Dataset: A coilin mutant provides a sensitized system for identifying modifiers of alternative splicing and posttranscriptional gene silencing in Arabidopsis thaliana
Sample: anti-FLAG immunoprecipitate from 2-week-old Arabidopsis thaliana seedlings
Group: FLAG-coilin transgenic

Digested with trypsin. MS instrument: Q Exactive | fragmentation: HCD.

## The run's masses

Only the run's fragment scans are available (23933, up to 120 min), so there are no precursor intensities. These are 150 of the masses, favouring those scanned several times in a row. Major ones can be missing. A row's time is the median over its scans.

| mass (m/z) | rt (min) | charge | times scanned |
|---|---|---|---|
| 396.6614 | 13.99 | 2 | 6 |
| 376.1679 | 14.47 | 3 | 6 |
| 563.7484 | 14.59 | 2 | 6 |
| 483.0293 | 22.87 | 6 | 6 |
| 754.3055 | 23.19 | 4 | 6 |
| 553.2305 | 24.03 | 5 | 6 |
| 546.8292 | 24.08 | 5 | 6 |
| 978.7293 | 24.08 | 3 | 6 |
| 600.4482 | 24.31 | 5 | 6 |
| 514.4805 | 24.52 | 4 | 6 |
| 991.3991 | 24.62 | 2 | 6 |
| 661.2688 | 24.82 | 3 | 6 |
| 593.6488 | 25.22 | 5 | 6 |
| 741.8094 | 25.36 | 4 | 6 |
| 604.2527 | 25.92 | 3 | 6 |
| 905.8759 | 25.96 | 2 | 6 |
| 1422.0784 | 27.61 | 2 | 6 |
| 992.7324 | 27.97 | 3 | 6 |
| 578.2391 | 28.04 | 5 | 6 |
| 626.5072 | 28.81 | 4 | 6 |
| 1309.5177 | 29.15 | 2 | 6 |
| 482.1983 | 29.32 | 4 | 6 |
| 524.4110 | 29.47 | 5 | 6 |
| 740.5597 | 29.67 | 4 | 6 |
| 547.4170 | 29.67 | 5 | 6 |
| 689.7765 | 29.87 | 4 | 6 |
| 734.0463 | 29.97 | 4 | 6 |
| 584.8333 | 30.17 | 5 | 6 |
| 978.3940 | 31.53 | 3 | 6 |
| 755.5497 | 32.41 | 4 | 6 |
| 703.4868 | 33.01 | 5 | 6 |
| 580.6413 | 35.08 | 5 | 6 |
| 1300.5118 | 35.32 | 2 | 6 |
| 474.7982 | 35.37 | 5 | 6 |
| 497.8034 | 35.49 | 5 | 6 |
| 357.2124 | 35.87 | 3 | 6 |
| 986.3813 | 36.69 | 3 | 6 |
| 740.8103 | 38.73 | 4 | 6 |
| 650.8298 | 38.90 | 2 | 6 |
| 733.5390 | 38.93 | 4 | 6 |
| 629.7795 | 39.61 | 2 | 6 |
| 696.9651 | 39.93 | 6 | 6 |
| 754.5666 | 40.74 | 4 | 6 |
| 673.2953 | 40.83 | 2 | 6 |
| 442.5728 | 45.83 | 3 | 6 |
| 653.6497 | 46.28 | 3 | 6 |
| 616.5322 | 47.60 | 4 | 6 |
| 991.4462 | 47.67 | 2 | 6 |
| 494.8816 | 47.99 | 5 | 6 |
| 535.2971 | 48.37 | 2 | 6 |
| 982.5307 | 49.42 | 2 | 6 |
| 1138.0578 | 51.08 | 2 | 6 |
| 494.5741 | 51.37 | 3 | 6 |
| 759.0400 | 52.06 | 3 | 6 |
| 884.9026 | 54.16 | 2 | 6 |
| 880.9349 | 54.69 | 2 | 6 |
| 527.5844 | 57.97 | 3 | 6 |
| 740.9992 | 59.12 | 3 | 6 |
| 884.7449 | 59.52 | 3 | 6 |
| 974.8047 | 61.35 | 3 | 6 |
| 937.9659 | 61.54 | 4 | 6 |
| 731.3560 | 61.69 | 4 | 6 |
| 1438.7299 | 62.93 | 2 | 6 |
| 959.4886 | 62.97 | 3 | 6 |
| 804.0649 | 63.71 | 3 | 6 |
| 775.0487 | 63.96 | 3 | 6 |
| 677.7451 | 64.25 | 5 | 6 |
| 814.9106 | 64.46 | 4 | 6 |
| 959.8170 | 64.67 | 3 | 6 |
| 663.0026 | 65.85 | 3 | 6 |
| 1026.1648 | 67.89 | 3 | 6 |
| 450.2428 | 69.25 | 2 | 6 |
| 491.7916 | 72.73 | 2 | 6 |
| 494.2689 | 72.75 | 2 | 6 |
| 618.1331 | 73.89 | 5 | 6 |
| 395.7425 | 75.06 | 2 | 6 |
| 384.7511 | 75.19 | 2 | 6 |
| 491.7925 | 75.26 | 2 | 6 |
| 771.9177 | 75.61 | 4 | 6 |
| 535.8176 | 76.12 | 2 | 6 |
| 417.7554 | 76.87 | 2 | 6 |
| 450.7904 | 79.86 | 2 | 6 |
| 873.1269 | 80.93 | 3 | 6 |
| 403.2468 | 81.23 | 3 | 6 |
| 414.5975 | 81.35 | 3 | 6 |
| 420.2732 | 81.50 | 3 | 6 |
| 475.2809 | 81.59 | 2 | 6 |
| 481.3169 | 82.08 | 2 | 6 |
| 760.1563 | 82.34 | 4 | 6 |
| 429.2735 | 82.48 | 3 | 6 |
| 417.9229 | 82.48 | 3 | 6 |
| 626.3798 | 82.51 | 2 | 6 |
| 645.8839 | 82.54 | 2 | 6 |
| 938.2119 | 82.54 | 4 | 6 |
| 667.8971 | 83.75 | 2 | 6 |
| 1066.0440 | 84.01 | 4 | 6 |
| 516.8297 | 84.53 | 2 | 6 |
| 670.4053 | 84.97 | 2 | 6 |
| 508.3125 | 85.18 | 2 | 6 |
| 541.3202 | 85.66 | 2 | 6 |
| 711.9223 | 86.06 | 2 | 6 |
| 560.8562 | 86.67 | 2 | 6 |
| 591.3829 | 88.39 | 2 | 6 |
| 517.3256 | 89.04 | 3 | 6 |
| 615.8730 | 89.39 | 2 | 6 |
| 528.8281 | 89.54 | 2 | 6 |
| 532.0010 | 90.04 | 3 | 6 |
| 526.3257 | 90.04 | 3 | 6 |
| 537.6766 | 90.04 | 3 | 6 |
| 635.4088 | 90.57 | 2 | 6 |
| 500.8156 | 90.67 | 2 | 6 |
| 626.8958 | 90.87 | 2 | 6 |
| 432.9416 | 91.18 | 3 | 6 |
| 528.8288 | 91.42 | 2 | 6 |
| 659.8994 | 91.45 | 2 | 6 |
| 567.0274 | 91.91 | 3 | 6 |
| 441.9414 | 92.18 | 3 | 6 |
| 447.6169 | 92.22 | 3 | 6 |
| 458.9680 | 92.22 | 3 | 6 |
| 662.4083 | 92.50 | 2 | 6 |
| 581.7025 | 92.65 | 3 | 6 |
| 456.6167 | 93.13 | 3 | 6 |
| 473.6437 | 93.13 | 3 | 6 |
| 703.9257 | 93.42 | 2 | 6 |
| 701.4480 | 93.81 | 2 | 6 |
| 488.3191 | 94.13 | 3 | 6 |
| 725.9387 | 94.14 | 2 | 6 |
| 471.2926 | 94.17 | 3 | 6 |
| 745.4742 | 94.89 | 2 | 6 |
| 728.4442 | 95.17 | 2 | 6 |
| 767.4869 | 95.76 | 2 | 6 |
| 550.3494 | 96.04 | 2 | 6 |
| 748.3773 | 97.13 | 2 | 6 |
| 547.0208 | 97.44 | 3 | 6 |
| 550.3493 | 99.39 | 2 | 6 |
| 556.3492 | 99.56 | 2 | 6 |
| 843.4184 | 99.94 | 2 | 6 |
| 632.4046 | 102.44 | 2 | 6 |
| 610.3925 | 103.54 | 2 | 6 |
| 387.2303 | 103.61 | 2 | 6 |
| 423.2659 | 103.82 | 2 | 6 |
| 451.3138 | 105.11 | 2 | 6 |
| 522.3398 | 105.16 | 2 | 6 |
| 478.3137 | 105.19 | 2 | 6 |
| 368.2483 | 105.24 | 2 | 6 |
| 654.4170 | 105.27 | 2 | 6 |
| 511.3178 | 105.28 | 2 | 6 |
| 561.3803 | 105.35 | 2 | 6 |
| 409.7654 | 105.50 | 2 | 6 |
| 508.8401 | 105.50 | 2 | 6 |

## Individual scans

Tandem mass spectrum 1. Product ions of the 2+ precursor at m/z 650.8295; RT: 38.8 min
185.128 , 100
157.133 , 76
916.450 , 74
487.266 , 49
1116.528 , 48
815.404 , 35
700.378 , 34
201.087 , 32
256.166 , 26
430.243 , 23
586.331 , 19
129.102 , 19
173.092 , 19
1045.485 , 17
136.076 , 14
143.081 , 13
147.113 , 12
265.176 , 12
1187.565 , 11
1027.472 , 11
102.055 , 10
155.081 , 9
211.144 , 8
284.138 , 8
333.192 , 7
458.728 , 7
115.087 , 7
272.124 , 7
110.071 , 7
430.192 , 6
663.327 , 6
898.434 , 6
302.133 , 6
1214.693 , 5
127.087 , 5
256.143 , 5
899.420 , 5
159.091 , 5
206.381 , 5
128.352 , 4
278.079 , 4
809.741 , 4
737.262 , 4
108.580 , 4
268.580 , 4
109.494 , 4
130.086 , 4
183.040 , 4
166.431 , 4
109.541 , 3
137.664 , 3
Explained peaks:
147.113 → y1 +K
333.192 → y2 +W
430.243 → y3 +P
487.266 → y4 +G
586.331 → y5 +V
700.378 → y6 +N
815.404 → y7 +N[+0.9840]
916.450 → y8 +T
458.728 → y8^2
1045.485 → y9 +E
1116.528 → y10 +A
1187.565 → y11 +A
185.128 → b2 +LA
256.166 → b3 +A
129.102 → y1-H2O
130.086 → y1-NH3
898.434 → y8-H2O
899.420 → y8-NH3
1027.472 → y9-H2O
157.133 → a2
115.087 → internal AA-CO
127.087 → internal GP-CO
143.081 → internal AA
155.081 → internal GP
173.092 → internal AE-CO
201.087 → internal AE
256.143 → internal PW-CO
272.124 → internal AAE
284.138 → internal PW
302.133 → internal AET
430.192 → internal TN[+0.9840]NV
102.055 → imm(E)
159.091 → imm(W)
Call: LAAETN[+0.9840]NVGPWK
Probability correct: 95%
Alternative assignments: LAAETNN[+0.9840]VGPWK (prob. 5%)
Protein: hypothetical protein (AT9943_LOCUS17021, A0A7G2F1H0)

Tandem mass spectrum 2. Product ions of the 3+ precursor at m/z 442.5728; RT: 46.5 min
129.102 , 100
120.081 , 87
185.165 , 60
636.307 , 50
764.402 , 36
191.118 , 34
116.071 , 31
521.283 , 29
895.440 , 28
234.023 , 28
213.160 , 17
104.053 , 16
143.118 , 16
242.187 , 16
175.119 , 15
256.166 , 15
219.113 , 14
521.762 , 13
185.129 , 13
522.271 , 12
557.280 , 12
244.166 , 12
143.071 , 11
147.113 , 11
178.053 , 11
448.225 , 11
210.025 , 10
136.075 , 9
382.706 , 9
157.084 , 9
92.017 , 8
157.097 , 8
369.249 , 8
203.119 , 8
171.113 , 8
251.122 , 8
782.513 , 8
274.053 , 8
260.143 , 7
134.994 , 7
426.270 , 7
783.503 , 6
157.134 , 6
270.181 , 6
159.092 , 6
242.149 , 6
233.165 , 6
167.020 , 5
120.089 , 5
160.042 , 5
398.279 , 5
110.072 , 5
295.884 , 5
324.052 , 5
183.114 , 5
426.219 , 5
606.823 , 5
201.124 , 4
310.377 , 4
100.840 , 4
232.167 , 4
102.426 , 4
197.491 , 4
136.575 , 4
Explained peaks:
175.119 → y1 +R
521.283 → y4 +FQA
636.307 → y5 +D
764.402 → y6 +K
382.706 → y6^2
895.440 → y7 +M
448.225 → y7^2
521.762 → y8^2 +F
557.280 → y9^2 +A
606.823 → y10^2 +V
213.160 → b2 +LV
185.165 → a2
143.118 → internal VA-CO
171.113 → internal VA
191.118 → internal AF-CO
219.113 → internal AF
260.143 → internal MK
104.053 → imm(M)
120.081 → imm(F)
Call: LVAFMKDFQAR
Probability correct: 99%
Protein: Phosphoserine aminotransferase 2, chloroplastic (PSAT2, Q9SHP0)

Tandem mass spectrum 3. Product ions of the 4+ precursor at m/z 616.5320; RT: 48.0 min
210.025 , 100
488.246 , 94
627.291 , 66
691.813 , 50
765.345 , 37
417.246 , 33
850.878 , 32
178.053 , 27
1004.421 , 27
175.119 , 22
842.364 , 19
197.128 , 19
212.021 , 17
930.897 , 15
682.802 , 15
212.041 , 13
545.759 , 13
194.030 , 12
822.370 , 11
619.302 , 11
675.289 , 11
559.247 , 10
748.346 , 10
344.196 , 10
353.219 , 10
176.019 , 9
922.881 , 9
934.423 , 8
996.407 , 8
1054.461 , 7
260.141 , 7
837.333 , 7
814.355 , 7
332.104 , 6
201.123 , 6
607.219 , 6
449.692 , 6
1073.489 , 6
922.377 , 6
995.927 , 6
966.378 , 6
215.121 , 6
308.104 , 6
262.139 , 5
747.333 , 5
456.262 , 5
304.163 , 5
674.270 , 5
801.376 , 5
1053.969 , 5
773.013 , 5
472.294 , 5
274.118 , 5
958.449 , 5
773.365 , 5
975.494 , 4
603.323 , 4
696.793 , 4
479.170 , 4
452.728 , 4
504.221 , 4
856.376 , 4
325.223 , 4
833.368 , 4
Explained peaks:
175.119 → y1 +R
304.163 → y2 +E
417.246 → y3 +L
619.302 → y5 +SD
748.346 → y6 +E
452.728 → y7^2 +R
975.494 → y8 +A
488.246 → y8^2
545.759 → y9^2 +D
627.291 → y10^2 +Y
691.813 → y11^2 +E
765.345 → y12^2 +F
822.370 → y13^2 +N
850.878 → y14^2 +G
930.897 → y15^2 +C[+57.0215]
1004.421 → y16^2 +F
1053.969 → y17^2 +V
260.141 → b2 +MK
456.262 → b4 +PV
603.323 → b5 +F
934.423 → b8 +C[+57.0215]GN
958.449 → y8-NH3
1073.489 → y9-NH3
682.802 → y11-H2O^2
842.364 → y14-NH3^2
922.377 → y15-NH3^2
995.927 → y16-NH3^2
197.128 → internal PV
308.104 → internal FC[+57.0215]
325.223 → internal KPV
332.104 → internal C[+57.0215]GN
344.196 → internal PVF
472.294 → internal KPVF
479.170 → internal FC[+57.0215]GN
675.289 → internal PVFC[+57.0215]GN
922.881 → y15-NH3^2 isotope
Call: MKPVFC[+57.0215]GNFEYDARESDLER
Probability correct: 99%
Protein: Serine/arginine-rich splicing factor RS41 (RS41, P92966)

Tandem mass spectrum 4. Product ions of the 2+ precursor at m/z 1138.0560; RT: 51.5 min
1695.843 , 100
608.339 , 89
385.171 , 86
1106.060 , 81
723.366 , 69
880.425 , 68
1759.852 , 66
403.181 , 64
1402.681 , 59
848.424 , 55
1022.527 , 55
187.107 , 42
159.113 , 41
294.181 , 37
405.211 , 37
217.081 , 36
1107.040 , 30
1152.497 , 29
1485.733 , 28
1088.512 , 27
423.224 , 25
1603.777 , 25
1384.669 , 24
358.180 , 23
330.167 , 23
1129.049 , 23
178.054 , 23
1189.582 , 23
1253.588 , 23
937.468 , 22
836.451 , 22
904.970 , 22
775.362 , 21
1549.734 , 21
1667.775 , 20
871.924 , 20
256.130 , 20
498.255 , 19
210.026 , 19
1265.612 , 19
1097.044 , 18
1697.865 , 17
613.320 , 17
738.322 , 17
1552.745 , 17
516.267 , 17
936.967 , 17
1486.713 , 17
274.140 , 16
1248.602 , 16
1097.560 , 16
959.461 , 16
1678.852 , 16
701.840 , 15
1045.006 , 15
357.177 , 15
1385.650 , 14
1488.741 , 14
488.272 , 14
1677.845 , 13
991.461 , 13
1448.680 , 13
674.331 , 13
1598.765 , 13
Explained peaks:
294.181 → y2 +FK
423.224 → y3 +E
608.339 → y5 +GK
723.366 → y6 +N[+0.9840]
836.451 → y7 +L
1022.527 → y8 +W
1265.612 → y10 +QD
1402.681 → y11 +H
701.840 → y11^2
775.362 → y12^2 +M[+15.9949]
1759.852 → y14 +PI
880.425 → y14^2
936.967 → y15^2 +L
1045.006 → y17^2 +SE
187.107 → b2 +SV
274.140 → b3 +S
403.181 → b4 +E
516.267 → b5 +L
613.320 → b6 +P
1253.588 → b11
1552.745 → b13 +WL
1667.775 → b14 +N[+0.9840]
991.461 → b17^2 +GKE
405.211 → y3-H2O
1248.602 → y10-NH3
1384.669 → y11-H2O
1385.650 → y11-NH3
1695.843 → y14-CH4SO
848.424 → y14-CH4SO^2
871.924 → y14-NH3^2
904.970 → y15-CH4SO^2
256.130 → b3-H2O
385.171 → b4-H2O
498.255 → b5-H2O
1189.582 → b11-CH4SO
1488.741 → b13-CH4SO
1603.777 → b14-CH4SO
159.113 → a2
488.272 → a5
1106.060 → p-CH4SO^2
1129.049 → p-H2O^2
217.081 → internal SE
330.167 → internal SEL
358.180 → internal PIM[+15.9949]
738.322 → internal PIM[+15.9949]HQD
937.468 → y15^2 isotope
Call: SVSELPIM[+15.9949]HQDWLN[+0.9840]GKEFK
Probability correct: 99%

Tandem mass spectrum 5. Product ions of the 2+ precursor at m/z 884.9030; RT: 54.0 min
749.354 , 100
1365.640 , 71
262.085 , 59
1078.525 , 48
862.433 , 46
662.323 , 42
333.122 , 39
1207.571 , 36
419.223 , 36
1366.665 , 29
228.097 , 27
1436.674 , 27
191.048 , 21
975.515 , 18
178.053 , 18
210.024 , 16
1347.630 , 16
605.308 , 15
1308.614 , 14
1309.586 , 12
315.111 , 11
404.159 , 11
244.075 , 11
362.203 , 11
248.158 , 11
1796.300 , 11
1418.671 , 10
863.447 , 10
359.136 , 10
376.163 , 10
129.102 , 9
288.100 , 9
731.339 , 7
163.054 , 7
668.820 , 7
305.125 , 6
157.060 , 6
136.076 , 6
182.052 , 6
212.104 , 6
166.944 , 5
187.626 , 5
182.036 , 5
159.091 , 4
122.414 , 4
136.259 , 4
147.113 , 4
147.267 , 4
Explained peaks:
147.113 → y1 +K
248.158 → y2 +T
362.203 → y3 +N
419.223 → y4 +G
605.308 → y5 +W
662.323 → y6 +G
749.354 → y7 +S
862.433 → y8 +I
975.515 → y9 +L
1078.525 → y10 +C
1207.571 → y11 +E
1308.614 → y12 +T
1365.640 → y13 +G
1436.674 → y14 +A
191.048 → b2 +SC
262.085 → b3 +A
333.122 → b4 +A
404.159 → b5 +A
129.102 → y1-H2O
731.339 → y7-H2O
1347.630 → y13-H2O
1418.671 → y14-H2O
244.075 → b3-H2O
315.111 → b4-H2O
163.054 → a2
305.125 → a4
376.163 → a5
159.091 → imm(W)
Call: SCAAAGTECLISGWGNTK
Probability correct: 99%
Protein: Trypsin (P00761, Sus scrofa), a common contaminant

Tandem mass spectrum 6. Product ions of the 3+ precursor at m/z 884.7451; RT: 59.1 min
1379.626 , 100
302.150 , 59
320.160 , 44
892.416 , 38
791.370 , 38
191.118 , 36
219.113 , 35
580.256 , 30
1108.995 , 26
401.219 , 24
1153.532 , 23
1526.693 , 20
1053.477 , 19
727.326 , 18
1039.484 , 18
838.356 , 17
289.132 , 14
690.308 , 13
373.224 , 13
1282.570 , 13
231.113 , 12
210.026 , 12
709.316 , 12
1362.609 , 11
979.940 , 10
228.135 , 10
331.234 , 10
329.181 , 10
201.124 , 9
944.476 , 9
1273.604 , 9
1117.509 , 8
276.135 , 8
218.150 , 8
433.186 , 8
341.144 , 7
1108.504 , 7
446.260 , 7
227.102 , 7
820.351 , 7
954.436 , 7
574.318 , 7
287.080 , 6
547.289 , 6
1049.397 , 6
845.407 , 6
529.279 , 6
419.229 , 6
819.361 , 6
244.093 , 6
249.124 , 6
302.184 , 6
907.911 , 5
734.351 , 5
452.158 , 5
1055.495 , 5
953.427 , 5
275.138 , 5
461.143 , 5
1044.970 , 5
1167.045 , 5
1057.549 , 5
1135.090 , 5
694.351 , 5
Explained peaks:
218.150 → y2 +AK
331.234 → y3 +L
446.260 → y4 +D
574.318 → y5 +Q
734.351 → y6 +C[+57.0215]
791.370 → y7 +G
892.416 → y8 +T
1039.484 → y9 +F
1153.532 → y10 +N
1282.570 → y11 +E
1379.626 → y12 +P
690.308 → y12^2
1526.693 → y13 +F
907.911 → y15^2 +C[+57.0215]K
979.940 → y17^2 +GS
1053.477 → y18^2 +F
1117.509 → y19^2 +Q
1167.045 → y20^2 +V
219.113 → b2 +AF
320.160 → b3 +T
419.229 → b4 +V
547.289 → b5 +Q
694.351 → b6 +F
1273.604 → b11
201.124 → y2-NH3
1362.609 → y12-NH3
1044.970 → y18-NH3^2
1108.995 → y19-NH3^2
302.150 → b3-H2O
401.219 → b4-H2O
529.279 → b5-H2O
191.118 → a2
227.102 → internal PE
228.135 → internal VQ
231.113 → internal FT-H2O
244.093 → internal EN
249.124 → internal FT
276.135 → internal QF
289.132 → internal C[+57.0215]K
329.181 → internal TVQ
341.144 → internal PEN
373.224 → internal KFP
433.186 → internal GSC[+57.0215]K
452.158 → internal FGSC[+57.0215]
461.143 → internal GC[+57.0215]QD
Call: AFTVQFGSC[+57.0215]KFPENFTGC[+57.0215]QDLAK
Probability correct: 99%
Protein: Photosystem I reaction center subunit N, chloroplastic (PSAN, P49107)

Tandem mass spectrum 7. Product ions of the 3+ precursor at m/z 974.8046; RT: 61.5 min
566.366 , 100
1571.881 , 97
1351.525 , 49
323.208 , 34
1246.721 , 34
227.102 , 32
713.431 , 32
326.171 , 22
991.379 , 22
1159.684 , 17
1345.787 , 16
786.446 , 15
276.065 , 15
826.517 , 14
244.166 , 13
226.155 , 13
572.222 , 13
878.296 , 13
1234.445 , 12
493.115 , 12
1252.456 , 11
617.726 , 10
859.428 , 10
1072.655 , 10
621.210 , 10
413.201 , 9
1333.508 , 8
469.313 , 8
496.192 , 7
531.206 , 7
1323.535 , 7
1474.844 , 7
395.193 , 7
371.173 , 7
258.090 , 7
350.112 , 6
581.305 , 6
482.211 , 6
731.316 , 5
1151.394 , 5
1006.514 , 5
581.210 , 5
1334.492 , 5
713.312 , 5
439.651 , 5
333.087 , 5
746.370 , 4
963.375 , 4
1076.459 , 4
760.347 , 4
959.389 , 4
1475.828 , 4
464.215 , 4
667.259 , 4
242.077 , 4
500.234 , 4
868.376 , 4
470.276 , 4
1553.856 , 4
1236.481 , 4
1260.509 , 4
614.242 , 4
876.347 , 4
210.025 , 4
Explained peaks:
244.166 → y2 +PK
469.313 → y4 +PK
566.366 → y5 +P
713.431 → y6 +F
826.517 → y7 +I
1072.655 → y9 +VF
1159.684 → y10 +S
1246.721 → y11 +S
1345.787 → y12 +V
1571.881 → y14 +PE
786.446 → y14^2
276.065 → b2 +DC[+57.0215]
333.087 → b3 +G
493.115 → b4 +C[+57.0215]
621.210 → b5 +K
878.296 → b7 +PC[+57.0215]
439.651 → b7^2
991.379 → b8 +I
496.192 → b8^2
1252.456 → b10 +C[+57.0215]T
1351.525 → b11 +V
226.155 → y2-H2O
1234.445 → b10-H2O
617.726 → b10-H2O^2
1333.508 → b11-H2O
1334.492 → b11-NH3
667.259 → b11-H2O^2
1323.535 → a11
227.102 → internal PE
258.090 → internal PC[+57.0215]
323.208 → internal PPK
326.171 → internal VPE
371.173 → internal PC[+57.0215]I
413.201 → internal PEVS
470.276 → internal FPPK
500.234 → internal PEVSS
531.206 → internal PC[+57.0215]IC[+57.0215]
731.316 → internal PC[+57.0215]IC[+57.0215]TV
Call: DC[+57.0215]GC[+57.0215]KPC[+57.0215]IC[+57.0215]TVPEVSSVFIFPPKPK
Probability correct: 99%

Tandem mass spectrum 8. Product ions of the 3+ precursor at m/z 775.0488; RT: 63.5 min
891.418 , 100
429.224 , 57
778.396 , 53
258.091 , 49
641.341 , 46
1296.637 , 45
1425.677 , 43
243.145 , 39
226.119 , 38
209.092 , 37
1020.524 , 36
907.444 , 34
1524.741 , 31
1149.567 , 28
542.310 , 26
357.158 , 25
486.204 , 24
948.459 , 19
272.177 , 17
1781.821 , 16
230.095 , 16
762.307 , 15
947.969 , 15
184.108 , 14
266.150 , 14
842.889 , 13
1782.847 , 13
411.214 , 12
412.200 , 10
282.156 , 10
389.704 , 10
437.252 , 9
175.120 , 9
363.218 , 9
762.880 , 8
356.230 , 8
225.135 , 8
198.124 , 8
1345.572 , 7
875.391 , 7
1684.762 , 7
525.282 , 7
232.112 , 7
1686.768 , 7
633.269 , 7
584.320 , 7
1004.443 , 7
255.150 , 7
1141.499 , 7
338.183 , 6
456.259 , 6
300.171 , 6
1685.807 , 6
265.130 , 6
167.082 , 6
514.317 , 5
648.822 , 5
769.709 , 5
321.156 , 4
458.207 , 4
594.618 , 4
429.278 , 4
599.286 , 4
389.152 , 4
Explained peaks:
175.120 → y1 +R
338.183 → y2 +Y
437.252 → y3 +V
584.320 → y4 +F
641.341 → y5 +G
778.396 → y6 +H
389.704 → y6^2
907.444 → y7 +E
1020.524 → y8 +L
1149.567 → y9 +E
1296.637 → y10 +F
648.822 → y10^2
1425.677 → y11 +E
1524.741 → y12 +V
762.880 → y12^2
1684.762 → y13 +C[+57.0215]
842.889 → y13^2
1781.821 → y14 +P
891.418 → y14^2
947.969 → y15^2 +I
243.145 → b2 +NK
429.224 → b3 +W
542.310 → b4 +I
321.156 → y2-NH3
225.135 → b2-H2O
226.119 → b2-NH3
411.214 → b3-H2O
412.200 → b3-NH3
525.282 → b4-NH3
514.317 → a4
230.095 → internal PC[+57.0215]-CO
258.091 → internal PC[+57.0215]
272.177 → internal WI-CO
300.171 → internal WI
357.158 → internal PC[+57.0215]V
389.152 → internal C[+57.0215]VE
486.204 → internal PC[+57.0215]VE
633.269 → internal PC[+57.0215]VEF
762.307 → internal PC[+57.0215]VEFE
Call: NKWIPC[+57.0215]VEFELEHGFVYR
Probability correct: 99%
Protein: Ribulose bisphosphate carboxylase small subunit 2B, chloroplastic (RBCS-2B, P10797) (or a close relative)

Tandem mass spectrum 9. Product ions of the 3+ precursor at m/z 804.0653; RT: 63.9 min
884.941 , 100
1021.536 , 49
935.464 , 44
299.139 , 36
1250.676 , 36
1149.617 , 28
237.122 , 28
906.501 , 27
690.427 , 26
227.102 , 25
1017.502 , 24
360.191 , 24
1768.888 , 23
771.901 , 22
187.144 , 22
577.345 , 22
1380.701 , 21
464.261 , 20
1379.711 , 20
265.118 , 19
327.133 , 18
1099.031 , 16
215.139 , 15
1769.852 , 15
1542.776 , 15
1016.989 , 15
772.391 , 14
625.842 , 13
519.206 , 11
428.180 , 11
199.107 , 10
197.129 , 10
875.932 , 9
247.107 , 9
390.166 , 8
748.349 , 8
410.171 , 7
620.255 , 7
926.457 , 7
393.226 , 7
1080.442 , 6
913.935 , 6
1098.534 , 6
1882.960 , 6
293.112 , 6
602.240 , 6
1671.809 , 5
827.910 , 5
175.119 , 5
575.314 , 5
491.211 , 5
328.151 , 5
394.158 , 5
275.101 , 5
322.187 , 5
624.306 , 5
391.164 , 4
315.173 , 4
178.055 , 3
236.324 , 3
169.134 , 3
Explained peaks:
175.119 → y1 +R
322.187 → y2 +F
393.226 → y3 +A
464.261 → y4 +A
577.345 → y5 +L
690.427 → y6 +I
906.501 → y8 +TD
1021.536 → y9 +D
1149.617 → y10 +K
575.314 → y10^2
1250.676 → y11 +T
625.842 → y11^2
1379.711 → y12 +E
1542.776 → y13 +Y
771.901 → y13^2
1671.809 → y14 +E
1768.888 → y15 +P
884.941 → y15^2
935.464 → y16^2 +T
1016.989 → y17^2 +Y
1098.534 → y18^2 +Y
215.139 → b2 +LT
827.910 → y14-NH3^2
875.932 → y15-H2O^2
926.457 → y16-H2O^2
197.129 → b2-H2O
360.191 → b3-H2O
624.306 → b5-H2O
187.144 → a2
199.107 → internal TP
227.102 → internal PE
237.122 → internal TY-CO
247.107 → internal TY-H2O
265.118 → internal TY
275.101 → internal EY-H2O
293.112 → internal EY
299.139 → internal YY-CO
327.133 → internal YY
328.151 → internal TPE
390.166 → internal PEY
394.158 → internal YET
410.171 → internal TYY-H2O
428.180 → internal TYY
491.211 → internal YTPE
519.206 → internal PEYE
620.255 → internal PEYET
748.349 → internal PEYETK
Call: LTYYTPEYETKDTDILAAFR
Probability correct: 99%
Protein: Ribulose bisphosphate carboxylase large chain (rbcL, O03042)

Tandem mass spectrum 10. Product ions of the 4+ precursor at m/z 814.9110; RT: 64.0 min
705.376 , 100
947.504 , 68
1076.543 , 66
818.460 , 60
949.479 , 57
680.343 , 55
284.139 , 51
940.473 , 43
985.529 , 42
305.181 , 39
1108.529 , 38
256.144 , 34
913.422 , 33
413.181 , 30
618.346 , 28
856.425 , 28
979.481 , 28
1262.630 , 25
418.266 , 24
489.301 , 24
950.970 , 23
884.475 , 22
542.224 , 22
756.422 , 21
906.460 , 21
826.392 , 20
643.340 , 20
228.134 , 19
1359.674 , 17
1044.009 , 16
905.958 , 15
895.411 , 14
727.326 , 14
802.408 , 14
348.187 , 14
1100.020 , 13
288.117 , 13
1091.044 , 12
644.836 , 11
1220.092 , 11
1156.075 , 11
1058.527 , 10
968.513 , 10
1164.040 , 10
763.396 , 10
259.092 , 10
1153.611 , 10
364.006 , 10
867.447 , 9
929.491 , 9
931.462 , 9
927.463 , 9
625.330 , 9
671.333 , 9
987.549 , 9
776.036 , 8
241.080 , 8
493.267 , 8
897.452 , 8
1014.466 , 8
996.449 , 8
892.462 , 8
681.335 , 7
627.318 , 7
Explained peaks:
305.181 → y3 +SAK
418.266 → y4 +L
489.301 → y5 +A
618.346 → y6 +E
705.376 → y7 +S
818.460 → y8 +L
947.504 → y9 +E
1076.543 → y10 +E
1262.630 → y11 +W
1359.674 → y12 +P
680.343 → y12^2
643.340 → b6
756.422 → b7 +L
884.475 → b8 +Q
985.529 → b9 +T
493.267 → b9^2
1153.611 → b11 +PA
763.396 → b14^2 +KEN[+0.9840]
856.425 → b16^2 +GE
905.958 → b17^2 +V
949.479 → b18^2 +S
1091.044 → b20^2 +PW
1220.092 → b22^2 +EE
929.491 → y9-H2O
1058.527 → y10-H2O
671.333 → y12-H2O^2
625.330 → b6-H2O
867.447 → b8-NH3
968.513 → b9-NH3
897.452 → b17-NH3^2
940.473 → b18-H2O^2
241.080 → internal EE-H2O
256.144 → internal PW-CO
259.092 → internal EE
284.139 → internal PW
288.117 → internal SEA
413.181 → internal PWE
542.224 → internal PWEE
906.460 → b17^2 isotope
Call: LSANKELQTPAKEN[+0.9840]GEVSPWEELSEALSAK
Probability correct: 95%
Protein: Coilin (COIL, Q8RWK8)

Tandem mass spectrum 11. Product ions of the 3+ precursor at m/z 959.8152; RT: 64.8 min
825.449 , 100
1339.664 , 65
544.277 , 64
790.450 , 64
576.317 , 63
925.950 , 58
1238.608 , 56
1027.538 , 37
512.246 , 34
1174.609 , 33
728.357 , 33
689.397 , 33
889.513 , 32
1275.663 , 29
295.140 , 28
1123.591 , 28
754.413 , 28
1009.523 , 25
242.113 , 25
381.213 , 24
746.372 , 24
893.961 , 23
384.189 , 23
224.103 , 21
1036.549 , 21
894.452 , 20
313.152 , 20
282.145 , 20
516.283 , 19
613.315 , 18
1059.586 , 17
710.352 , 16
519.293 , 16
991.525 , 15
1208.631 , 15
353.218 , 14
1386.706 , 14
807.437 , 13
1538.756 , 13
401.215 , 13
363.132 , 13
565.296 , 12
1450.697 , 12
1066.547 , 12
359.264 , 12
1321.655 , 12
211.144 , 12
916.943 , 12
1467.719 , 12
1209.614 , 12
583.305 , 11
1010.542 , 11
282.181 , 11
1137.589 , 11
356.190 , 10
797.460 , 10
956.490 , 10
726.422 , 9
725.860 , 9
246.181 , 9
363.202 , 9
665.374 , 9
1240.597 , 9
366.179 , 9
Explained peaks:
246.181 → y2 +VK
359.264 → y3 +L
519.293 → y4 +C[+57.0215]
576.317 → y5 +G
689.397 → y6 +L
790.450 → y7 +T
889.513 → y8 +V
1036.549 → y9 +M[+15.9949]
1123.591 → y10 +S
1238.608 → y11 +N[+0.9840]
1467.719 → y13 +QT
925.950 → y18^2
1066.547 → y21^2 +PLA
583.305 → b6
746.372 → b7 +Y
956.490 → b9 +PL
1027.538 → b10 +A
1339.664 → b14
1538.756 → b16 +AQ
1059.586 → y10-CH4SO
1174.609 → y11-CH4SO
1275.663 → y12-CH4SO
1450.697 → y13-NH3
725.860 → y13-NH3^2
916.943 → y18-H2O^2
282.145 → b3-H2O
565.296 → b6-H2O
728.357 → b7-H2O
1009.523 → b10-H2O
1321.655 → b14-H2O
211.144 → internal PL
224.103 → internal PGS-H2O
242.113 → internal PGS
282.181 → internal PLA
313.152 → internal APGS
381.213 → internal PPSV
384.189 → internal PGSAA
512.246 → internal PGSAAQ
544.277 → internal PPSVY
Call: TTPPSVYPLAPGSAAQTN[+0.9840]SM[+15.9949]VTLGC[+57.0215]LVK
Probability correct: 99%

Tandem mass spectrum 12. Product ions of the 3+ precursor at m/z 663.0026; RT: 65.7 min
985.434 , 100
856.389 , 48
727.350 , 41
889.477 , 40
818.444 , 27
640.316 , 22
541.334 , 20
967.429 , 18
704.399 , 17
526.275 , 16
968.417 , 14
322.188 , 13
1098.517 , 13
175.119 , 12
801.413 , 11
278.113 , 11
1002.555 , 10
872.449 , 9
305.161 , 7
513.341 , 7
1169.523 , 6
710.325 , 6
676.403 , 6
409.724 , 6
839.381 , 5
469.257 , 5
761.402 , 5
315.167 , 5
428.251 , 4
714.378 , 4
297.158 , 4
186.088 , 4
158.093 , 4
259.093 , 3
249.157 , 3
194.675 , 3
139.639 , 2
Explained peaks:
175.119 → y1 +R
322.188 → y2 +F
469.257 → y3 +F
526.275 → y4 +G
640.316 → y5 +N
727.350 → y6 +S
856.389 → y7 +E
985.434 → y8 +E
1098.517 → y9 +I
315.167 → b3 +KAD
428.251 → b4 +L
541.334 → b5 +L
704.399 → b6 +Y
818.444 → b7 +N
409.724 → b7^2
889.477 → b8 +A
1002.555 → b9 +I
158.093 → y1-NH3
305.161 → y2-NH3
710.325 → y6-NH3
839.381 → y7-NH3
967.429 → y8-H2O
968.417 → y8-NH3
297.158 → b3-H2O
801.413 → b7-NH3
872.449 → b8-NH3
513.341 → a5
676.403 → a6
186.088 → internal NA
259.093 → internal EE
278.113 → internal YN
Call: KADLLYNAIEESNGFFR
Probability correct: 99%
Protein: Phosphoserine aminotransferase 1, chloroplastic (PSAT1, Q96255)

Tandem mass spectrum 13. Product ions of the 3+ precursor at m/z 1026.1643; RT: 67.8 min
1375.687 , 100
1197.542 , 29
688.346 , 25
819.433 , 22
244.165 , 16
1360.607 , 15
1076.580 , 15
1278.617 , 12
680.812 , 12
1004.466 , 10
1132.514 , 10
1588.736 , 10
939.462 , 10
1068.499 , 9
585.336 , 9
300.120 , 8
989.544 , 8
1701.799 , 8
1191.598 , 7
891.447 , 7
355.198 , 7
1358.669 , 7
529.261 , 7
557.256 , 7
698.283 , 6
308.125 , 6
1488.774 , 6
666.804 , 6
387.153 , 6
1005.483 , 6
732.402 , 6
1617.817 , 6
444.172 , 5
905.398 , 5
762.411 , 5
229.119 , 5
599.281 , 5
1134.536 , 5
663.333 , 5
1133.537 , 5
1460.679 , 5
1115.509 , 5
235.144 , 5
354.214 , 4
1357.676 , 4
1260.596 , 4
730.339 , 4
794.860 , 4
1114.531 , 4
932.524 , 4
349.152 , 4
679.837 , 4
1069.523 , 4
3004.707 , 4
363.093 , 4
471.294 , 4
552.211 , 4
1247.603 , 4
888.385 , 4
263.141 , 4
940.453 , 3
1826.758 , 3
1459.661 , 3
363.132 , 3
Explained peaks:
244.165 → y2 +PK
471.294 → y4 +VQ
585.336 → y5 +N
732.402 → y6 +F
819.433 → y7 +S
932.524 → y8 +I
989.544 → y9 +G
1076.580 → y10 +S
1191.598 → y11 +D
1278.617 → y12 +S
1375.687 → y13 +P
688.346 → y13^2
1488.774 → y14 +I
1617.817 → y15 +E
1069.523 → y19^2
308.125 → b3 +SGY
698.283 → b6 +FNE
939.462 → b8 +KL
1068.499 → b9 +E
1197.542 → b10 +E
599.281 → b10^2
1360.607 → b11 +Y
680.812 → b11^2
1459.661 → b12 +V
730.339 → b12^2
1588.736 → b13 +E
794.860 → b13^2
1701.799 → b14 +I
354.214 → y3-H2O
355.198 → y3-NH3
1357.676 → y13-H2O
1358.669 → y13-NH3
679.837 → y13-NH3^2
552.211 → b5-NH3
229.119 → internal VE
235.144 → internal YV-CO
263.141 → internal YV
300.120 → internal PSD
349.152 → internal SFN
387.153 → internal PSDS
444.172 → internal PSDSG
557.256 → internal PSDSGI
Call: SGYFNEKLEEYVEIPSDSGISFNVQPK
Probability correct: 99%
Protein: Probable 2,3-bisphosphoglycerate-independent phosphoglycerate mutase 2 (PGM2, Q9M9K1) (or a close relative)

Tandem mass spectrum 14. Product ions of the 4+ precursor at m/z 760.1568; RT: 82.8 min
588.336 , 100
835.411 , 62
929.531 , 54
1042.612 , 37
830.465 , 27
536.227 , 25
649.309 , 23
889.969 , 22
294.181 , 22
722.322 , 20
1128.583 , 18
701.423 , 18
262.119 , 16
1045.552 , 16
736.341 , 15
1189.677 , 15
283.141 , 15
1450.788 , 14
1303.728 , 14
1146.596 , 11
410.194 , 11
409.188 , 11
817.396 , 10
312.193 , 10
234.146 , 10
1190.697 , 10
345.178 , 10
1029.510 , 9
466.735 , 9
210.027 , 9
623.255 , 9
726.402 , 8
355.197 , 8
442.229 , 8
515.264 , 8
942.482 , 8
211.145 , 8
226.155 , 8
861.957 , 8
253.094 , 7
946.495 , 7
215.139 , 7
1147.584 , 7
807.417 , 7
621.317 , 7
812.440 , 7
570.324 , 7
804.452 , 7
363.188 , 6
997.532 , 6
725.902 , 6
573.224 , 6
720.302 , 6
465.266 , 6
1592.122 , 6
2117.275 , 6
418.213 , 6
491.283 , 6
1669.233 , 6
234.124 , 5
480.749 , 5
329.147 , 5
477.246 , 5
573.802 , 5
Explained peaks:
234.146 → y2 +SK
363.188 → y3 +E
491.283 → y4 +K
588.336 → y5 +P
701.423 → y6 +I
830.465 → y7 +E
929.531 → y8 +V
465.266 → y8^2
1042.612 → y9 +I
1189.677 → y10 +F
1303.728 → y11 +N
1450.788 → y12 +F
725.902 → y12^2
889.969 → y16^2
722.322 → b6
835.411 → b7 +I
418.213 → b7^2
466.735 → b8^2 +P
1045.552 → b9 +L
1146.596 → b10 +T
573.802 → b10^2
345.178 → y3-H2O
570.324 → y5-H2O
817.396 → b7-H2O
1128.583 → b10-H2O
807.417 → a7
211.145 → internal IP
215.139 → internal LT
226.155 → internal PK
234.124 → internal FN-CO
253.094 → internal HD
262.119 → internal FN
294.181 → internal PLT-H2O
312.193 → internal PLT
329.147 → internal GDGV
355.197 → internal PKE
409.188 → internal FNF
442.229 → internal PKES
536.227 → internal PWHD
649.309 → internal PWHDI
726.402 → y12^2 isotope
Call: VSPWHDIPLTLGDGVFNFIVEIPKESK
Probability correct: 99%
Protein: Soluble inorganic pyrophosphatase 6, chloroplastic (PPA6, Q9LXC9)

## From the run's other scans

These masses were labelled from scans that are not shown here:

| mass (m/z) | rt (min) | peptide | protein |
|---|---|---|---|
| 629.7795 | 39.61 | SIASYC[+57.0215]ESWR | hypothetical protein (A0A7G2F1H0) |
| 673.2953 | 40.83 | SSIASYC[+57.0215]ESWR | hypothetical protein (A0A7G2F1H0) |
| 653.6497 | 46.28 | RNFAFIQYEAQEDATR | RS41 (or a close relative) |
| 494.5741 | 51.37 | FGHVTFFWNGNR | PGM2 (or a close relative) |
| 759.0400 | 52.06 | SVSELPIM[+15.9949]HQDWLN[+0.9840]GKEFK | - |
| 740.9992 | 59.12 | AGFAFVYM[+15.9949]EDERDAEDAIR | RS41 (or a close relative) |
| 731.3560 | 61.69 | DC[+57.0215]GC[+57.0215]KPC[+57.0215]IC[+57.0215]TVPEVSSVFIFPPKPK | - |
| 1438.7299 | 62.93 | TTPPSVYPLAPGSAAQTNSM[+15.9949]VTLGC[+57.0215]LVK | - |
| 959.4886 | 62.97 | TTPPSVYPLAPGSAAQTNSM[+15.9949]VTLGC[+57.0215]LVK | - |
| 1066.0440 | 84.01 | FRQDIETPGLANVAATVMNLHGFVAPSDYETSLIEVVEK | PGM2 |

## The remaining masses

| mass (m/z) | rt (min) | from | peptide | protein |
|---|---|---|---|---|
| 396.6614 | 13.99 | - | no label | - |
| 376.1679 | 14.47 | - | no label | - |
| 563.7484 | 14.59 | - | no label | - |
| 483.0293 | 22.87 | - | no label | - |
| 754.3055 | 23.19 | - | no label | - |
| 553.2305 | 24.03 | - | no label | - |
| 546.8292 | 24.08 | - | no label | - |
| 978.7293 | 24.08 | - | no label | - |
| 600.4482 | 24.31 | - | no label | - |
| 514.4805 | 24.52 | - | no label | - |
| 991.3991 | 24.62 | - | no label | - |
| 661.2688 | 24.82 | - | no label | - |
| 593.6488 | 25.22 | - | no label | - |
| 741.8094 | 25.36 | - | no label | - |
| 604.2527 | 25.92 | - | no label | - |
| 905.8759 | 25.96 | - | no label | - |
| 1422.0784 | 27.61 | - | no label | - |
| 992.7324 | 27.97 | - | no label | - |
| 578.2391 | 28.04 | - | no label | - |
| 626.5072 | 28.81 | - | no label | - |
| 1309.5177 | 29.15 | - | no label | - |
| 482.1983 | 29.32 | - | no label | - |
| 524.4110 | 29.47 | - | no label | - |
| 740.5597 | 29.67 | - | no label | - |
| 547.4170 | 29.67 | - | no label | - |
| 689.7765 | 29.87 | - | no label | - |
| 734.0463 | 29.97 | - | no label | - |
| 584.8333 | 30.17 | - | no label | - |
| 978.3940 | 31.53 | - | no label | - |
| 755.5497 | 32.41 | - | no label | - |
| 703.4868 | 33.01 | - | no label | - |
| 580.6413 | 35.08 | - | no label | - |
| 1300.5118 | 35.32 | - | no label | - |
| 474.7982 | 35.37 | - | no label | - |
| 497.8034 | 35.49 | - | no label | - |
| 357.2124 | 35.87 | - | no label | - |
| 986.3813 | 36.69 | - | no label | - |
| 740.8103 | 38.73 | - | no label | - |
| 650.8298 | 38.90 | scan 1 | LAAETN[+0.9840]NVGPWK (site uncertain) | hypothetical protein (A0A7G2F1H0) |
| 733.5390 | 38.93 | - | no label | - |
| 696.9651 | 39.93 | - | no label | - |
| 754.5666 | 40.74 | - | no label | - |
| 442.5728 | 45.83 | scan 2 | LVAFMKDFQAR | PSAT2 |
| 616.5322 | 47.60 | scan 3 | MKPVFC[+57.0215]GNFEYDARESDLER | RS41 |
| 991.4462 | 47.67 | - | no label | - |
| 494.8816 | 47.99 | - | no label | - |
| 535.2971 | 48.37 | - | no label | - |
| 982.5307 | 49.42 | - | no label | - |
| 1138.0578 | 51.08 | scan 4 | SVSELPIM[+15.9949]HQDWLN[+0.9840]GKEFK | - |
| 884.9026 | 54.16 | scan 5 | SCAAAGTECLISGWGNTK | Trypsin (P00761) of Sus scrofa, a contaminant |
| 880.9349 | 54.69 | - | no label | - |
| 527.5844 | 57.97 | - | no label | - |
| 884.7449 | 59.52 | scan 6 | AFTVQFGSC[+57.0215]KFPENFTGC[+57.0215]QDLAK | PSAN |
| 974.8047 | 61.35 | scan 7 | DC[+57.0215]GC[+57.0215]KPC[+57.0215]IC[+57.0215]TVPEVSSVFIFPPKPK | - |
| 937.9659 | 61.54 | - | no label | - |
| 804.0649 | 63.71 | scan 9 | LTYYTPEYETKDTDILAAFR | rbcL |
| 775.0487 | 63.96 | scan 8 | NKWIPC[+57.0215]VEFELEHGFVYR | RBCS-2B (or a close relative) |
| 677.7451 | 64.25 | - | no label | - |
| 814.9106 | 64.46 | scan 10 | LSANKELQTPAKEN[+0.9840]GEVSPWEELSEALSAK | COIL |
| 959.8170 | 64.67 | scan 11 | TTPPSVYPLAPGSAAQTN[+0.9840]SM[+15.9949]VTLGC[+57.0215]LVK | - |
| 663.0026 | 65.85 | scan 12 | KADLLYNAIEESNGFFR | PSAT1 |
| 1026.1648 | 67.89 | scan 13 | SGYFNEKLEEYVEIPSDSGISFNVQPK | PGM2 (or a close relative) |
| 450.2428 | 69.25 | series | likely a PEG-type polymer or detergent, one of a series with steps of C2H4O | - |
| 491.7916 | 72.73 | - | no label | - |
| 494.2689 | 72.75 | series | likely a PEG-type polymer or detergent, one of a series with steps of C2H4O | - |
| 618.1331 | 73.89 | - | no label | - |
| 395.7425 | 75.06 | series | likely a PEG-type polymer or detergent, one of a series with steps of C2H4O | - |
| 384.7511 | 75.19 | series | likely a PEG-type polymer or detergent, one of a series with steps of C2H4O | - |
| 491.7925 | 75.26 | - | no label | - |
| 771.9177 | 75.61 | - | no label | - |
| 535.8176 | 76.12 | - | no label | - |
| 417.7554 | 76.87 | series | likely a PEG-type polymer or detergent, one of a series with steps of C2H4O | - |
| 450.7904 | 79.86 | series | likely a PEG-type polymer or detergent, one of a series with steps of C2H4O | - |
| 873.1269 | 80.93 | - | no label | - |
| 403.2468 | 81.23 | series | likely a PEG-type polymer or detergent, one of a series with steps of C2H4O | - |
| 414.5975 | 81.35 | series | likely a PEG-type polymer or detergent, one of a series with steps of C2H4O | - |
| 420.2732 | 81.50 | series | likely a PEG-type polymer or detergent, one of a series with steps of C2H4O | - |
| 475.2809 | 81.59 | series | likely a PEG-type polymer or detergent, one of a series with steps of C2H4O | - |
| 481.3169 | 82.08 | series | likely a PEG-type polymer or detergent, one of a series with steps of C2H4O | - |
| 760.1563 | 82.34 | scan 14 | VSPWHDIPLTLGDGVFNFIVEIPKESK | PPA6 |
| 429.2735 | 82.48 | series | likely a PEG-type polymer or detergent, one of a series with steps of C2H4O | - |
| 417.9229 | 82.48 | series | likely a PEG-type polymer or detergent, one of a series with steps of C2H4O | - |
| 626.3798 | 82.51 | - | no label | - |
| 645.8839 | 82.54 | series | likely a PEG-type polymer or detergent, one of a series with steps of C2H4O | - |
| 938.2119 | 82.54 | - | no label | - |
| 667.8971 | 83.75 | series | likely a PEG-type polymer or detergent, one of a series with steps of C2H4O | - |
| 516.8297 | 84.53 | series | likely a PEG-type polymer or detergent, one of a series with steps of C2H4O | - |
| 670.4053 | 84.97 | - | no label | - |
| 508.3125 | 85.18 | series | likely a PEG-type polymer or detergent, one of a series with steps of C2H4O | - |
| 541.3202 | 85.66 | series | likely a PEG-type polymer or detergent, one of a series with steps of C2H4O | - |
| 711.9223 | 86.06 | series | likely a PEG-type polymer or detergent, one of a series with steps of C2H4O | - |
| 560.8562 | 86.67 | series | likely a PEG-type polymer or detergent, one of a series with steps of C2H4O | - |
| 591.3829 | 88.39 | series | likely a PEG-type polymer or detergent, one of a series with steps of C2H4O | - |
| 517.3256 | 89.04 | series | likely a PEG-type polymer or detergent, one of a series with steps of C2H4O | - |
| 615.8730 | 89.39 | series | likely a PEG-type polymer or detergent, one of a series with steps of C2H4O | - |
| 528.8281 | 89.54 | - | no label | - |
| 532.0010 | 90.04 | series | likely a PEG-type polymer or detergent, one of a series with steps of C2H4O | - |
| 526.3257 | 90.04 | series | likely a PEG-type polymer or detergent, one of a series with steps of C2H4O | - |
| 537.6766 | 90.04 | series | likely a PEG-type polymer or detergent, one of a series with steps of C2H4O | - |
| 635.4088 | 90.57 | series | likely a PEG-type polymer or detergent, one of a series with steps of C2H4O | - |
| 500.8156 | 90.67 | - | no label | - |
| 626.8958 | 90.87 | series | likely a PEG-type polymer or detergent, one of a series with steps of C2H4O | - |
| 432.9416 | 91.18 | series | likely a PEG-type polymer or detergent, one of a series with steps of C2H4O | - |
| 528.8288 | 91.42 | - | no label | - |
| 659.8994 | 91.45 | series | likely a PEG-type polymer or detergent, one of a series with steps of C2H4O | - |
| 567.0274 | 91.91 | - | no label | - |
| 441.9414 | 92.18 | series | likely a PEG-type polymer or detergent, one of a series with steps of C2H4O | - |
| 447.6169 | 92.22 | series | likely a PEG-type polymer or detergent, one of a series with steps of C2H4O | - |
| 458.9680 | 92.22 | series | likely a PEG-type polymer or detergent, one of a series with steps of C2H4O | - |
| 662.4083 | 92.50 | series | likely a PEG-type polymer or detergent, one of a series with steps of C2H4O | - |
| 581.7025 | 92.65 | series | likely a PEG-type polymer or detergent, one of a series with steps of C2H4O | - |
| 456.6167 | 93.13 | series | likely a PEG-type polymer or detergent, one of a series with steps of C2H4O | - |
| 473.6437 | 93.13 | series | likely a PEG-type polymer or detergent, one of a series with steps of C2H4O | - |
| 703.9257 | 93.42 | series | likely a PEG-type polymer or detergent, one of a series with steps of C2H4O | - |
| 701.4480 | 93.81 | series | likely a PEG-type polymer or detergent, one of a series with steps of C2H4O | - |
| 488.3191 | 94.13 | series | likely a PEG-type polymer or detergent, one of a series with steps of C2H4O | - |
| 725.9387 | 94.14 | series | likely a PEG-type polymer or detergent, one of a series with steps of C2H4O | - |
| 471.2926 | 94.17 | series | likely a PEG-type polymer or detergent, one of a series with steps of C2H4O | - |
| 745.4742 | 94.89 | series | likely a PEG-type polymer or detergent, one of a series with steps of C2H4O | - |
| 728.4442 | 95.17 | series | likely a PEG-type polymer or detergent, one of a series with steps of C2H4O | - |
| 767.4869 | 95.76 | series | likely a PEG-type polymer or detergent, one of a series with steps of C2H4O | - |
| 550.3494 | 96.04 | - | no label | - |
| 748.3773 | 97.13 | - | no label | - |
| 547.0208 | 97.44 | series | likely a PEG-type polymer or detergent, one of a series with steps of C2H4O | - |
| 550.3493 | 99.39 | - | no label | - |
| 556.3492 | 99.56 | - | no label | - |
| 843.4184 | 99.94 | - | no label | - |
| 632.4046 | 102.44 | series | likely a PEG-type polymer or detergent, one of a series with steps of C2H4O | - |
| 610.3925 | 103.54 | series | likely a PEG-type polymer or detergent, one of a series with steps of C2H4O | - |
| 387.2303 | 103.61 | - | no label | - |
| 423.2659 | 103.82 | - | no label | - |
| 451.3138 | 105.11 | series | likely a PEG-type polymer or detergent, one of a series with steps of C2H4O | - |
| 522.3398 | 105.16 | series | likely a PEG-type polymer or detergent, one of a series with steps of C2H4O | - |
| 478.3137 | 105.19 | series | likely a PEG-type polymer or detergent, one of a series with steps of C2H4O | - |
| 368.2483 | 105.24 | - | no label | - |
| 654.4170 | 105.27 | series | likely a PEG-type polymer or detergent, one of a series with steps of C2H4O | - |
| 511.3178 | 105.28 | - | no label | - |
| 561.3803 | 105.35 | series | likely a PEG-type polymer or detergent, one of a series with steps of C2H4O | - |
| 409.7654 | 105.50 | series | likely a PEG-type polymer or detergent, one of a series with steps of C2H4O | - |
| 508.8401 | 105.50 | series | likely a PEG-type polymer or detergent, one of a series with steps of C2H4O | - |

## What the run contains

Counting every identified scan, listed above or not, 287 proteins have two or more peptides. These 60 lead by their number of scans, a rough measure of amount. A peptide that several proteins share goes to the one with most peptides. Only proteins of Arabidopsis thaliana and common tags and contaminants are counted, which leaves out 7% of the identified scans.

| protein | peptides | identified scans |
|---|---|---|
| Probable 2,3-bisphosphoglycerate-independent phosphoglycerate mutase 2 (PGM2, Q9M9K1) | 56 | 377 |
| hypothetical protein (AT9943_LOCUS17021, A0A7G2F1H0) | 47 | 315 |
| Coilin (COIL, Q8RWK8) | 37 | 249 |
| Serine/arginine-rich splicing factor RS41 (RS41, P92966) | 23 | 234 |
| Phosphoserine aminotransferase 1, chloroplastic (PSAT1, Q96255) | 40 | 222 |
| Ribulose bisphosphate carboxylase large chain (rbcL, O03042) | 31 | 146 |
| Keratin, type II cytoskeletal 1 (KRT1, P04264, Homo sapiens), a common contaminant | 25 | 92 |
| Nitrilase 1 (NIT1, P32961) | 16 | 88 |
| Ribulose bisphosphate carboxylase small subunit 2B, chloroplastic (RBCS-2B, P10797) (or a close relative) | 14 | 81 |
| Glyceraldehyde-3-phosphate dehydrogenase GAPC2, cytosolic (GAPC2, Q9FX54) | 21 | 79 |
| Trypsin (P00761, Sus scrofa), a common contaminant | 11 | 75 |
| Soluble inorganic pyrophosphatase 6, chloroplastic (PPA6, Q9LXC9) | 23 | 74 |
| Keratin, type I cytoskeletal 9 (KRT9, P35527, Homo sapiens), a common contaminant | 20 | 70 |
| Ribulose bisphosphate carboxylase/oxygenase activase, chloroplastic (RCA, P10896) | 25 | 66 |
| Phosphoserine aminotransferase 2, chloroplastic (PSAT2, Q9SHP0) | 18 | 65 |
| ATP synthase subunit alpha, chloroplastic (atpA, P56757) | 20 | 59 |
| Glyceraldehyde-3-phosphate dehydrogenase GAPB, chloroplastic (GAPB, P25857) | 25 | 57 |
| Fructose-bisphosphate aldolase 8, cytosolic (FBA8, Q9LF98) | 22 | 47 |
| Elongation factor Tu, chloroplastic (TUFA, P17745) | 15 | 46 |
| S5 DRBM domain-containing protein (At1g64880, A0A178WD24) | 20 | 44 |
| Albumin (ALB, P02768, Homo sapiens), a common contaminant | 21 | 43 |
| Myrosinase 1 (TGG1, P37702) | 20 | 41 |
| Probable xyloglucan endotransglucosylase/hydrolase protein 7 (XTH7, Q8LER3) | 16 | 40 |
| Fructose-bisphosphate aldolase 2, chloroplastic (FBA2, Q944G9) | 15 | 40 |
| Ribulose bisphosphate carboxylase small subunit 1A, chloroplastic (RBCS-1A, P10795) | 8 | 39 |
| Catalase-2 (CAT2, P25819) | 18 | 37 |
| Elongation factor 1-alpha 1 (A1, P0DH99) | 12 | 37 |
| Keratin, type I cytoskeletal 10 (KRT10, P13645, Homo sapiens), a common contaminant | 12 | 37 |
| Keratin, type I cytoskeletal 16 (KRT16, P08779, Homo sapiens), a common contaminant | 14 | 36 |
| Glyceraldehyde-3-phosphate dehydrogenase GAPA1, chloroplastic (GAPA1, P25856) | 16 | 35 |
| Ferredoxin--NADP reductase, leaf isozyme 2, chloroplastic (LFNR2, Q8W493) | 15 | 34 |
| ATP synthase subunit beta, chloroplastic (atpB, P19366) | 18 | 33 |
| Bifunctional monothiol glutaredoxin-S16, chloroplastic (GRXS16, Q8H7F6) | 14 | 32 |
| Heat shock 70 kDa protein 1 (HSP70-1, P22953) | 17 | 30 |
| Beta carbonic anhydrase 1, chloroplastic (BCA1, P27140) | 15 | 30 |
| Transketolase-1, chloroplastic (TKL-1, Q8RWV0) | 13 | 26 |
| Proteasome subunit alpha type-4-A (PAC1, O81148) | 8 | 26 |
| Isoleucine--tRNA ligase, cytoplasmic (At4g10320, F4JLM5) | 16 | 25 |
| Chaperonin 60 subunit beta 1, chloroplastic (CPN60B1, P21240) (or a close relative) | 13 | 25 |
| Keratin, type II cytoskeletal 6A (KRT6A, P02538, Homo sapiens), a common contaminant | 13 | 24 |
| Phosphoglycerate kinase 1, chloroplastic (PGK1, Q9LD57) | 14 | 23 |
| F18O14.25 (Q9LN45) | 9 | 23 |
| Chaperonin 60 subunit alpha 1, chloroplastic (CPN60A1, P21238) | 13 | 22 |
| Serine hydroxymethyltransferase 1, mitochondrial (SHM1, Q9SZJ5) | 11 | 22 |
| Glutamine synthetase, chloroplastic/mitochondrial (GLN2, Q43127) | 9 | 21 |
| Probable elongation factor 1-gamma 2 (At1g57720, Q9FVT2) | 9 | 21 |
| Elongation factor 2 (LOS1, Q9ASR1) | 13 | 20 |
| UDP-glucose 4-epimerase 2 (UGE2, Q9T0A7) | 10 | 20 |
| Bifunctional enolase 2/transcriptional activator (ENO2, P25696) | 11 | 19 |
| Alcohol dehydrogenase class-3 (ADH2, Q96533) | 8 | 18 |
| Photosystem I iron-sulfur center (psaC, P62090) | 5 | 18 |
| Delta-1-pyrroline-5-carboxylate synthase A (P5CSA, P54887) | 8 | 17 |
| Ribulose bisphosphate carboxylase small subunit 1B, chloroplastic (RBCS-1B, P10796) | 4 | 17 |
| Tubulin alpha-2 chain (TUBA2, B9DGT7) (or a close relative) | 11 | 16 |
| ATP synthase subunit beta-1, mitochondrial (At5g08670, P83483) (or a close relative) | 10 | 16 |
| GDSL esterase/lipase ESM1 (ESM1, Q9LJG3) | 10 | 16 |
| Histone acetyltransferase type B catalytic subunit (HAG2, Q9FJT8) | 8 | 16 |
| Small ribosomal subunit protein eS8z (RPS8A, Q93VG5) | 6 | 16 |
| Probable steroid-binding protein 3 (MP3, Q9SK39) | 5 | 16 |
| Photosystem I reaction center subunit N, chloroplastic (PSAN, P49107) | 5 | 16 |